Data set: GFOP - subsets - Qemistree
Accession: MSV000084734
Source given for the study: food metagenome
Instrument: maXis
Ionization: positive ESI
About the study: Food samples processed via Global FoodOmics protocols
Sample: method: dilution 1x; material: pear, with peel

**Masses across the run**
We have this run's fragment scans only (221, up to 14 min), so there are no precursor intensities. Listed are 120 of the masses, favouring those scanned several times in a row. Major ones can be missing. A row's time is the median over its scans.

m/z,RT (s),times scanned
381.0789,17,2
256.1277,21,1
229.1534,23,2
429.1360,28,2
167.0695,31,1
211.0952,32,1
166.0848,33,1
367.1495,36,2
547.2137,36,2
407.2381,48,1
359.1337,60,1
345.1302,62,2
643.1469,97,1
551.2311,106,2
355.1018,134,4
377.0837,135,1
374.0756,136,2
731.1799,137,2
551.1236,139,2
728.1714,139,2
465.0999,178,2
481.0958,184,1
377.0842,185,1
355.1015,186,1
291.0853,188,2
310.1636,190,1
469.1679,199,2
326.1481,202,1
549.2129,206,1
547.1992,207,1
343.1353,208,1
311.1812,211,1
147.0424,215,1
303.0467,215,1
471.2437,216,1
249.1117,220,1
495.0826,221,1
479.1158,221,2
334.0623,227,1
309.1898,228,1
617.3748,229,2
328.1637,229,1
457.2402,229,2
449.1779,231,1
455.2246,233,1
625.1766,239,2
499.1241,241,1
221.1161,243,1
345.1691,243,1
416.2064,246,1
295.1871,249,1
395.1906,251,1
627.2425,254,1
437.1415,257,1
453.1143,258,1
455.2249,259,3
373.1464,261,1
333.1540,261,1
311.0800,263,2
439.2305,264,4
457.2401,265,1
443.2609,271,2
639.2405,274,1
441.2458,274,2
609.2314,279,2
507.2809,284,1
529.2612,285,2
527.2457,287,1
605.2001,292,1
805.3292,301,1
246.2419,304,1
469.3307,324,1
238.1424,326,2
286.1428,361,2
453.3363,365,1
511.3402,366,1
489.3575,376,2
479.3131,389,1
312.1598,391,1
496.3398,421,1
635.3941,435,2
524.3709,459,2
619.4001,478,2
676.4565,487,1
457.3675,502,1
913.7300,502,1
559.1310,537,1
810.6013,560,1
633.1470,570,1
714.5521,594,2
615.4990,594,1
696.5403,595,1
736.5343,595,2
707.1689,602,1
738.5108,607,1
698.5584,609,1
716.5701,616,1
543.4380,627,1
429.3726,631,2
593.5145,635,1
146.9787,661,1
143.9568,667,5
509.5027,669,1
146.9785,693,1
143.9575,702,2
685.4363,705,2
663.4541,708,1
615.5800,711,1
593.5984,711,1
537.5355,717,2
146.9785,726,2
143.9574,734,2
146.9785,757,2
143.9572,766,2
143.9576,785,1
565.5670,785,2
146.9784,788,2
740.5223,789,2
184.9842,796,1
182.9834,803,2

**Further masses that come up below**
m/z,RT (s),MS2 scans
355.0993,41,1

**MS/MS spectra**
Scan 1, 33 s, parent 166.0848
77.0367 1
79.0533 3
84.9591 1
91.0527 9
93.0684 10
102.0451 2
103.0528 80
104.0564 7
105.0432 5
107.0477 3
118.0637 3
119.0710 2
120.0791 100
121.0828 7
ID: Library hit: Phenylalanine; C9H11NO2; [M+H]+; NC(Cc1ccccc1)C(=O)O.
Fragment ions:
79.0533 C6H7+
91.0527 C7H7+ benzyl/tropylium
93.0684 C7H9+
103.0528 C8H7+
120.0791 C8H10N+ phenylalanine immonium

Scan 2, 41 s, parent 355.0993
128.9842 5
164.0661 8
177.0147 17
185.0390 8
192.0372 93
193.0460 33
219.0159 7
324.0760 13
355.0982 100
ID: Tentatively Leonuriside A, COc1cc(O)cc(OC)c1OC1OC(CO)C(O)C(O)C1O or a related isomer (C14H20O9, [M+Na]+).
Chance of each structure for C14H20O9 [M+Na]+:
Leonuriside A, COc1cc(O)cc(OC)c1OC1OC(CO)C(O)C(O)C1O (32%)
Koaburaside, COc1cc(OC2OC(CO)C(O)C(O)C2O)cc(OC)c1O (16%)
not listed (52%)
Fragment ions:
177.0147 C7H6NaO4+
185.0390 C6H10NaO5+
193.0460 C8H10NaO4+
355.0982 precursor

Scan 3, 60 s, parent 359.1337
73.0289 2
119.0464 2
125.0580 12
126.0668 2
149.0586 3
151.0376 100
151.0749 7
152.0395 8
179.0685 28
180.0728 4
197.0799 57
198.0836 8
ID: Tentatively COc1cc(C(=O)CCOC2OC(CO)C(O)C(O)C2O)ccc1O or a related isomer (C16H22O9, [M+H]+).
Chance of each structure for C16H22O9 [M+H]+:
COc1cc(C(=O)CCOC2OC(CO)C(O)C(O)C2O)ccc1O (10%)
not listed (90%)
Fragment ions:
125.0580 C7H9O2+
151.0376 C8H7O3+
151.0749 C9H11O2+
179.0685 C10H11O3+
197.0799 C10H13O4+

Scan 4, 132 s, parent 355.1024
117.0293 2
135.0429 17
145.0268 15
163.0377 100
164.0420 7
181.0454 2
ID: Level 2: Chlorogenic Acid | C16H18O9 | [M+H]+ | O=C(C=Cc1ccc(O)c(O)c1)OC1CC(O)(C(=O)O)CC(O)C1O Could also be Cryptochlorogenic acid (O=C(C=Cc1ccc(O)c(O)c1)OC1C(O)CC(O)(C(=O)O)CC1O).
Fragment ions:
135.0429 C8H7O2+
145.0268 C9H5O2+
163.0377 C9H7O3+

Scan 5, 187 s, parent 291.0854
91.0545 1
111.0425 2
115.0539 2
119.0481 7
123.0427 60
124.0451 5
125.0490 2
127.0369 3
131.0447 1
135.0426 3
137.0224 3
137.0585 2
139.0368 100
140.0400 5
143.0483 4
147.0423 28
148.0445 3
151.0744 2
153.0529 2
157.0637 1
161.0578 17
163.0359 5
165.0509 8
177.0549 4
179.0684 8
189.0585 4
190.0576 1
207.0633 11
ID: Neutral formula C15H14O6 ([M+H]+); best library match epicatechin, SMILES Oc1cc(O)c2c(c1)OC(c1ccc(O)c(O)c1)C(O)C2. The isomer 3`,4,4`,5,7-Pentahydroxyflavan (Oc1cc(O)c2c(c1)OC(c1ccc(O)c(O)c1)CC2O) fits about as well.
Fragment ions:
111.0425 C6H7O2+
115.0539 C9H7+
119.0481 C8H7O+
123.0427 C7H7O2+
127.0369 C6H7O3+
135.0426 C8H7O2+
137.0224 C7H5O3+
139.0368 C7H7O3+
143.0483 C10H7O+
147.0423 C9H7O2+
153.0529 C8H9O3+
161.0578 C10H9O2+
179.0684 C10H11O3+
207.0633 C11H11O4+

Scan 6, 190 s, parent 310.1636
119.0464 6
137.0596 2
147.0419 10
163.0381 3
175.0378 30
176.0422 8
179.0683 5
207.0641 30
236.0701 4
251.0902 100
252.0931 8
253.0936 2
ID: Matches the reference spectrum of Sinapine. Formula C16H24NO5, ion [M]+, structure c1(OC)cc(C=CC(=O)OCC[N+](C)(C)C)cc(OC)c1O. Regioisomers cannot be ruled out by MS2.
Fragment ions:
147.0419 C9H7O2+ coumaroyl acylium
163.0381 C9H7O3+ caffeoyl acylium
179.0683 C10H11O3+
207.0641 C11H11O4+
251.0902 C13H15O5+

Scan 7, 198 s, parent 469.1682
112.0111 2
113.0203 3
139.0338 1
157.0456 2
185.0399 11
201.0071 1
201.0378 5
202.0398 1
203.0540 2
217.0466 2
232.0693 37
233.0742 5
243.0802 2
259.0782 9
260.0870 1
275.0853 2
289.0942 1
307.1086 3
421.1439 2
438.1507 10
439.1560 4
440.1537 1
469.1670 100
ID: Tentatively COc1cc(C=CCO)cc(OC)c1OC(CO)COC1OC(CO)C(O)C(O)C1O or a related isomer (C20H30O11, [M+Na]+).
Fragment ions:
113.0203 C3H6NaO3+
157.0456 C5H10NaO4+
185.0399 C6H10NaO5+
201.0378 C8H9O6+
203.0540 C8H11O6+
243.0802 C9H16NaO6+
275.0853 C13H16NaO5+
421.1439 C19H26NaO9+
469.1670 precursor

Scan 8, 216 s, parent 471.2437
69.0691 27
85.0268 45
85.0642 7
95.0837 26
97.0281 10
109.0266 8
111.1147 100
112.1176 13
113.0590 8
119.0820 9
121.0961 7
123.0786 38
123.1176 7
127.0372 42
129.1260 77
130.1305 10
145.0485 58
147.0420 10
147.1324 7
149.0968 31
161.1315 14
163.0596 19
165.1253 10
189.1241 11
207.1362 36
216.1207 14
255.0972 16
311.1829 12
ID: Tentatively CC(C)CCC(O)CCOC1OC(CO)C(O)C(O)C1OC1OC(CO)C(O)C(O)C1O or a related isomer (C20H38O12, [M+H]+). Class: Fatty Acyls.
Fragment ions:
69.0691 C5H9+
85.0268 C4H5O2+
85.0642 C5H9O+
95.0837 C7H11+
97.0281 C5H5O2+
109.0266 C6H5O2+
111.1147 C8H15+
113.0590 C6H9O2+
123.0786 C8H11O+
127.0372 C6H7O3+
129.1260 C8H17O+
145.0485 C6H9O4+
147.0420 C9H7O2+
161.1315 C12H17+
163.0596 C6H11O5+
165.1253 C11H17O+
189.1241 C13H17O+
207.1362 C13H19O2+
255.0972 C16H15O3+
311.1829 C17H27O5+

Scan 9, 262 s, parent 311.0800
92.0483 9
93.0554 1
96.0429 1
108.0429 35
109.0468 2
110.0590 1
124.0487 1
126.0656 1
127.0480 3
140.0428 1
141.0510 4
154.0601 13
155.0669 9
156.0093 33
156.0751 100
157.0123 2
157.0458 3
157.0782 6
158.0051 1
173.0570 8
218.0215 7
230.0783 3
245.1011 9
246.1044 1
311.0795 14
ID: Likely Sulfadimethoxine, COc1cc(NS(=O)(=O)c2ccc(N)cc2)nc(OC)n1 (C12H14N4O4S, [M+H]+).
Chance of each structure for C12H14N4O4S [M+H]+:
Sulfadimethoxine, COc1cc(NS(=O)(=O)c2ccc(N)cc2)nc(OC)n1 (79%)
sulphamoprine, COc1cc(OC)nc(NS(=O)(=O)c2ccc(N)cc2)n1 (9%)
Sulfadoxine, COc1ncnc(NS(=O)(=O)c2ccc(N)cc2)c1OC (5%)
not listed (7%)
Fragment ions:
92.0483 C6H6N+
108.0429 C6H6NO+
154.0601 C6H8N3O2+
156.0093 C6H6NO2S+
156.0751 C6H10N3O2+
218.0215 C6H8N3O4S+
245.1011 C12H13N4O2+
311.0795 precursor

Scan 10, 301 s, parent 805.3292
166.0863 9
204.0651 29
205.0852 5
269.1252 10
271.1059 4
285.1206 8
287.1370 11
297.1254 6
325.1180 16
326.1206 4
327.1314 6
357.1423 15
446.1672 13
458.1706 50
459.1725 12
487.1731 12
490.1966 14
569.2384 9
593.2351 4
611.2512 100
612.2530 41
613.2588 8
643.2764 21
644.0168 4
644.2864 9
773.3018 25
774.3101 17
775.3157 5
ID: Level 3: C41H48N4O13 | [M+H]+ | Ep-PxB-5 or isomer | C=CC1=C(C)C(=Cc2[nH]c(C3c4[nH]c(Cc5[nH]c(C=O)c(C)c5CCOC5OC(CO)C(O)C(O)C5O)c(C)c4C(=O)C3C(=O)OC)c(CCC(=O)O)c2C)NC1=O.
Fragment ions:
204.0651 C11H10NO3+
269.1252 C16H17N2O2+
271.1059 C15H15N2O3+
287.1370 C16H19N2O3+
325.1180 C23H17O2+
327.1314 C18H19N2O4+
773.3018 C40H45N4O12+

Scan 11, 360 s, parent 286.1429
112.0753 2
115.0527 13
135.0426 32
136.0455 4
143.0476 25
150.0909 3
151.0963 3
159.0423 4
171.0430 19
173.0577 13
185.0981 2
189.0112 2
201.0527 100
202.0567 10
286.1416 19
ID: C17H19NO3, seen as [M+H]+. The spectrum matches Piperine, O=C(C=CC=Cc1ccc2c(c1)OCO2)N1CCCCC1 (MSI level 2). Stereochemistry is not determined.
Fragment ions:
112.0753 C6H10NO+
115.0527 C9H7+
135.0426 C8H7O2+
143.0476 C10H7O+
150.0909 C9H12NO+
159.0423 C10H7O2+
171.0430 C11H7O2+
173.0577 C11H9O2+
201.0527 C12H9O3+
286.1416 precursor

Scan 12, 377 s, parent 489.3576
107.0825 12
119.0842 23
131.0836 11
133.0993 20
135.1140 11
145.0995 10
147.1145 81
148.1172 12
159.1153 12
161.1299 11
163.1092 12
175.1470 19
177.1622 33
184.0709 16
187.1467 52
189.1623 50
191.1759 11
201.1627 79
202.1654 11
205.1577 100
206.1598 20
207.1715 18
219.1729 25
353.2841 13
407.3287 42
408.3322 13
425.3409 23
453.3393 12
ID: C30H48O5, [M+H]+: euscaphic acid or an isomer (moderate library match). CC1CCC2(C(=O)O)CCC3(C)C(=CCC4C5(C)CC(O)C(O)C(C)(C)C5CCC43C)C2C1(C)O.
Fragment ions:
119.0842 C9H11+
131.0836 C10H11+
133.0993 C10H13+
145.0995 C11H13+
147.1145 C11H15+
159.1153 C12H15+
161.1299 C12H17+
163.1092 C11H15O+
175.1470 C13H19+
177.1622 C13H21+
187.1467 C14H19+
189.1623 C14H21+
191.1759 C14H23+
201.1627 C15H21+
205.1577 C14H21O+
207.1715 C14H23O+
219.1729 C15H23O+
407.3287 C29H43O+

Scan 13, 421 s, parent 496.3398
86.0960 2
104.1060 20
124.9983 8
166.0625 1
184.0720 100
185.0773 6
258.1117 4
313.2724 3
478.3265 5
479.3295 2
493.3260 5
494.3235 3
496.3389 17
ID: LPC 16:0, C24H50NO7P, [M+H]+; lysophosphatidylcholine by its class-specific fragments. The spectrum gives chain length, not branching or attachment site.
Fragment ions:
104.1060 C5H14NO+
124.9983 C2H6O4P+
184.0720 C5H15NO4P+
478.3265 C24H49NO6P+
496.3389 precursor

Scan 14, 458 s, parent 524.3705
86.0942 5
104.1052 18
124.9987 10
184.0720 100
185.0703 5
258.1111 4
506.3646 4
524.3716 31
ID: LPC 18:0, C26H54NO7P, [M+H]+; lysophosphatidylcholine by its class-specific fragments. Branching and the place of the chain on the backbone are not determined.
Fragment ions:
86.0942 C5H12N+
104.1052 C5H14NO+
124.9987 C2H6O4P+
184.0720 C5H15NO4P+
524.3716 precursor

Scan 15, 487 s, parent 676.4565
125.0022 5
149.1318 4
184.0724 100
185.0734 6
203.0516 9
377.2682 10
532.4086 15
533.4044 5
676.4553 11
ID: Probably PS O-29:2, C35H66NO9P, as [M+H]+.
Fragment ions:
149.1318 C11H17+
203.0516 C8H11O6+
532.4086 C29H59NO5P+
533.4044 C33H58O3P+
676.4553 precursor

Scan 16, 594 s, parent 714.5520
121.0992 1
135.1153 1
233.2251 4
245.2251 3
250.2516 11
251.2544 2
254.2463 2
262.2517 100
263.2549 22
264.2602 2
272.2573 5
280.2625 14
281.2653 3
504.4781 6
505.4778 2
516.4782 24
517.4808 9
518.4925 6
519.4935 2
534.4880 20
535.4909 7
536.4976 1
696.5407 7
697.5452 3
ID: A weak lead: HexCer 34:2;O3, C40H75NO9, [M+H]+.
Fragment ions:
250.2516 C17H32N+
262.2517 C18H32N+
272.2573 C16H34NO2+
280.2625 C18H34NO+

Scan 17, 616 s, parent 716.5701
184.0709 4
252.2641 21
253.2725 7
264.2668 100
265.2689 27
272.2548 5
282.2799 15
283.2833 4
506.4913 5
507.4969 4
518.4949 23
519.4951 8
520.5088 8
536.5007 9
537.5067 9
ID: Probably HexCer 34:1;O3, C40H77NO9, as [M+H]+.
Fragment ions:
252.2641 C17H34N+
264.2668 C18H34N+
272.2548 C16H34NO2+
506.4913 C33H64NO2+
536.5007 C34H66NO3+

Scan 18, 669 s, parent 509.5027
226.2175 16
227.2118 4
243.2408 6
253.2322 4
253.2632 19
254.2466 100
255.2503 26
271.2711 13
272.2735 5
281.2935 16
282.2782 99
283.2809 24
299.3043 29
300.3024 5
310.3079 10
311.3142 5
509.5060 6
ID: Tentatively N-[2-(tetradecanoylamino)ethyl]hexadecanamide, CCCCCCCCCCCCCCCC(=O)NCCNC(=O)CCCCCCCCCCCCC or a related isomer (C32H64N2O2, [M+H]+). Class: Fatty Acyls.
Fragment ions:
243.2408 C14H31N2O+
253.2632 C16H33N2+
254.2466 C16H32NO+
271.2711 C16H35N2O+
281.2935 C18H37N2+
282.2782 C18H36NO+
299.3043 C18H39N2O+
310.3079 C20H40NO+

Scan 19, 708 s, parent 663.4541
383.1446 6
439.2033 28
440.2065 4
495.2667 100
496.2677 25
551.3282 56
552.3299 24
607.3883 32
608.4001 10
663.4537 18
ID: Likely Tris(2,4-di-tert-butylphenyl)phosphate, CC(C)(C)c1ccc(OP(=O)(Oc2ccc(C(C)(C)C)cc2C(C)(C)C)Oc2ccc(C(C)(C)C)cc2C(C)(C)C)c(C(C)(C)C)c1 (C42H63O4P, [M+H]+).

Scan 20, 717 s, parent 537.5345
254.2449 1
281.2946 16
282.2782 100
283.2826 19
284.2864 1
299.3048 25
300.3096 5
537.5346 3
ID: Tentatively N-[2-(hexadecanoylamino)ethyl]hexadecanamide, CCCCCCCCCCCCCCCC(=O)NCCNC(=O)CCCCCCCCCCCCCCC or a related isomer (C34H68N2O2, [M+H]+). Class: Fatty Acyls.
Fragment ions:
281.2946 C18H37N2+
282.2782 C18H36NO+
299.3048 C18H39N2O+
537.5346 precursor

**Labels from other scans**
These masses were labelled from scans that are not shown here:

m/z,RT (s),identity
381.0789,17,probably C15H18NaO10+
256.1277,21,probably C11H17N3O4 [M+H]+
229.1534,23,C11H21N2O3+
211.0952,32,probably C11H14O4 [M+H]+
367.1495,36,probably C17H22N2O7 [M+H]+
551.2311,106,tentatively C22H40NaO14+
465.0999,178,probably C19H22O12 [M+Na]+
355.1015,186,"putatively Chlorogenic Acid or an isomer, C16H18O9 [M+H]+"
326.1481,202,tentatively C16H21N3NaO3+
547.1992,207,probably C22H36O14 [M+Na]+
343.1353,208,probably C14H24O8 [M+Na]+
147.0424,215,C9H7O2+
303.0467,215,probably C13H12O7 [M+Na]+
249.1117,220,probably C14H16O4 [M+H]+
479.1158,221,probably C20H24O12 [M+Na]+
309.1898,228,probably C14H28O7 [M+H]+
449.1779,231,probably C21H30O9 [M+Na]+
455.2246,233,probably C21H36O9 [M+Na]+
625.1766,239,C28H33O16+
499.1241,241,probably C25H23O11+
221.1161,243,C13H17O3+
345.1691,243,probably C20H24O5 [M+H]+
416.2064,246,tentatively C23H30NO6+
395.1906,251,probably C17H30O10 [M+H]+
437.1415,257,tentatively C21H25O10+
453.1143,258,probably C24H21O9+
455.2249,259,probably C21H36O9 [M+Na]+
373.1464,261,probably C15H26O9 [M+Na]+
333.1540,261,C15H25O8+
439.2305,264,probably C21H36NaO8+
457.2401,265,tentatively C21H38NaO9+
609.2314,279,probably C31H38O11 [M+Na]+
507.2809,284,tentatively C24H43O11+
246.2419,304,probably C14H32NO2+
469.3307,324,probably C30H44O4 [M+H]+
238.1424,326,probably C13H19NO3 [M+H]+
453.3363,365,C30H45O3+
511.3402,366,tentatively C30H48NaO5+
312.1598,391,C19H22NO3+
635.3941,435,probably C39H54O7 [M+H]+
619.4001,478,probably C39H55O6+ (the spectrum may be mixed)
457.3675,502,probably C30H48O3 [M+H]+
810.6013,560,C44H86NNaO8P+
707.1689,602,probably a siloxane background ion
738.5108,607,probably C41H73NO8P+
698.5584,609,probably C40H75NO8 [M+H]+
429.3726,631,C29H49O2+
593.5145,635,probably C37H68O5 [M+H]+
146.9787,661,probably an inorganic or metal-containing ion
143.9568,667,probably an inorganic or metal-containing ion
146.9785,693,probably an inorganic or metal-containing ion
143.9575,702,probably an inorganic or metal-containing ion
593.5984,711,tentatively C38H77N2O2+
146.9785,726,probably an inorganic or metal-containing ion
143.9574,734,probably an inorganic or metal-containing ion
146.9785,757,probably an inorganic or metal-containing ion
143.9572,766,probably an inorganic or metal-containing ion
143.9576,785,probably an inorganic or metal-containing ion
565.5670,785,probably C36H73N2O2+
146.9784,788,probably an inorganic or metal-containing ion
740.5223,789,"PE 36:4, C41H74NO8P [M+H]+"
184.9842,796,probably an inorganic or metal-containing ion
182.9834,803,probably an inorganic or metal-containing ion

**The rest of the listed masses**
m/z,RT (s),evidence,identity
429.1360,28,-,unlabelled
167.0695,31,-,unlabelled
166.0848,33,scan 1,"putatively Phenylalanine, C9H11NO2 [M+H]+"
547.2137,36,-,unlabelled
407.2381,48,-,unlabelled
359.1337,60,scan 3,"tentatively COc1cc(C(=O)CCOC2OC(CO)C(O)C(O)C2O)ccc1O or an isomer, C16H22O9 [M+H]+"
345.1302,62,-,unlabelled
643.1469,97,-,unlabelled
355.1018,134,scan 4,"putatively Chlorogenic Acid or an isomer, C16H18O9 [M+H]+"
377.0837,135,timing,probably [M+Na]+ of the molecule that gives 355.1018 (putatively Chlorogenic Acid or an isomer)
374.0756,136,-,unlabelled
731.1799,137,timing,probably [2M+Na]+ of the molecule that gives 355.1018 (putatively Chlorogenic Acid or an isomer)
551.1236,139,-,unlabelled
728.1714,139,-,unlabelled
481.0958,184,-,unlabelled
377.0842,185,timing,probably [M+Na]+ of the molecule that gives 355.1015 (putatively Chlorogenic Acid or an isomer)
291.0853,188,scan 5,"putatively epicatechin or an isomer, C15H14O6 [M+H]+"
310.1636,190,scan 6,"putatively Sinapine, C16H24NO5 [M]+"
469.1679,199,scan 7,"tentatively COc1cc(C=CCO)cc(OC)c1OC(CO)COC1OC(CO)C(O)C(O)C1O or an isomer, C20H30O11 [M+Na]+"
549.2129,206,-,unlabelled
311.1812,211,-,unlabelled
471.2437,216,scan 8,"tentatively CC(C)CCC(O)CCOC1OC(CO)C(O)C(O)C1OC1OC(CO)C(O)C(O)C1O or an isomer, C20H38O12 [M+H]+"
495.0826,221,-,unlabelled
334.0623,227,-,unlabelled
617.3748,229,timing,probably [2M+H]+ of the molecule that gives 309.1898 (C14H28O7)
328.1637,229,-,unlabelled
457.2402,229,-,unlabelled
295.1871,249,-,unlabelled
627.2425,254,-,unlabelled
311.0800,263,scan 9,"likely Sulfadimethoxine, C12H14N4O4S [M+H]+, often an added standard"
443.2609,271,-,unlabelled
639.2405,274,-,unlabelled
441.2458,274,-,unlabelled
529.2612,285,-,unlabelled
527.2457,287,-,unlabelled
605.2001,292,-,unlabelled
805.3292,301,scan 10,"tentatively Ep-PxB-5 or an isomer, C41H48N4O13 [M+H]+"
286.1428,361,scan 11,"putatively Piperine, C17H19NO3 [M+H]+"
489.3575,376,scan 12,"tentatively euscaphic acid or an isomer, C30H48O5 [M+H]+"
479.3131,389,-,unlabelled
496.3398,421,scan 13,"LPC 16:0, C24H50NO7P [M+H]+"
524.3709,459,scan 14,"LPC 18:0, C26H54NO7P [M+H]+"
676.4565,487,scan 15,"likely PS O-29:2, C35H66NO9P [M+H]+"
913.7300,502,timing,probably [2M+H]+ of the molecule that gives 457.3675 (C30H48O3)
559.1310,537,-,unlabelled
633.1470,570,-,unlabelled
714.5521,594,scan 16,"tentatively HexCer 34:2;O3, C40H75NO9 [M+H]+"
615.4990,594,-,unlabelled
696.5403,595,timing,probably [M+H-H2O]+ of the molecule that gives 714.5521 (tentatively HexCer 34:2;O3)
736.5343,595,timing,probably [M+Na]+ of the molecule that gives 714.5521 (tentatively HexCer 34:2;O3)
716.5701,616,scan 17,"likely HexCer 34:1;O3, C40H77NO9 [M+H]+"
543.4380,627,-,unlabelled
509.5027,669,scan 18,"tentatively N-[2-(tetradecanoylamino)ethyl]hexadecanamide or an isomer, C32H64N2O2 [M+H]+, usually a lab contaminant"
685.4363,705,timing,"probably [M+Na]+ of the molecule that gives 663.4541 (likely Tris(2,4-di-tert-butylphenyl)phosphate), usually a lab contaminant"
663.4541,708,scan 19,"likely Tris(2,4-di-tert-butylphenyl)phosphate, C42H63O4P [M+H]+, usually a lab contaminant"
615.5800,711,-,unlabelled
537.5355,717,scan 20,"tentatively N-[2-(hexadecanoylamino)ethyl]hexadecanamide or an isomer, C34H68N2O2 [M+H]+, usually a lab contaminant"
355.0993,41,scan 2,"tentatively Leonuriside A or an isomer, C14H20O9 [M+Na]+"

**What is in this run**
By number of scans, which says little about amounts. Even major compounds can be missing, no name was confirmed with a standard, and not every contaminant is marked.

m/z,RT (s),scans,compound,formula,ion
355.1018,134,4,putatively Chlorogenic Acid or an isomer,C16H18O9,[M+H]+
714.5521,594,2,tentatively HexCer 34:2;O3,C40H75NO9,[M+H]+
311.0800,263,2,"likely Sulfadimethoxine, often an added standard",C12H14N4O4S,[M+H]+
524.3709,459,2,LPC 18:0,C26H54NO7P,[M+H]+
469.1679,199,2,tentatively COc1cc(C=CCO)cc(OC)c1OC(CO)COC1OC(CO)C(O)C(O)C1O or an isomer,C20H30O11,[M+Na]+
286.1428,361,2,putatively Piperine,C17H19NO3,[M+H]+
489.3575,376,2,tentatively euscaphic acid or an isomer,C30H48O5,[M+H]+
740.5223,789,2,PE 36:4,C41H74NO8P,[M+H]+
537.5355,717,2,"tentatively N-[2-(hexadecanoylamino)ethyl]hexadecanamide or an isomer, usually a lab contaminant",C34H68N2O2,[M+H]+
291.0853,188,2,putatively epicatechin or an isomer,C15H14O6,[M+H]+
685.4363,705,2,"likely Tris(2,4-di-tert-butylphenyl)phosphate, usually a lab contaminant",C42H63O4P,probably [M+Na]+
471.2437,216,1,tentatively CC(C)CCC(O)CCOC1OC(CO)C(O)C(O)C1OC1OC(CO)C(O)C(O)C1O or an isomer,C20H38O12,[M+H]+
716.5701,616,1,likely HexCer 34:1;O3,C40H77NO9,[M+H]+
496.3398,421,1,LPC 16:0,C24H50NO7P,[M+H]+
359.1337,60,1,tentatively COc1cc(C(=O)CCOC2OC(CO)C(O)C(O)C2O)ccc1O or an isomer,C16H22O9,[M+H]+
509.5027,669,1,"tentatively N-[2-(tetradecanoylamino)ethyl]hexadecanamide or an isomer, usually a lab contaminant",C32H64N2O2,[M+H]+
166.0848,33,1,putatively Phenylalanine,C9H11NO2,[M+H]+
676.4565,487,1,likely PS O-29:2,C35H66NO9P,[M+H]+
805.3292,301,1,tentatively Ep-PxB-5 or an isomer,C41H48N4O13,[M+H]+
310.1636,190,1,putatively Sinapine,C16H24NO5,[M]+
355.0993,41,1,tentatively Leonuriside A or an isomer,C14H20O9,[M+Na]+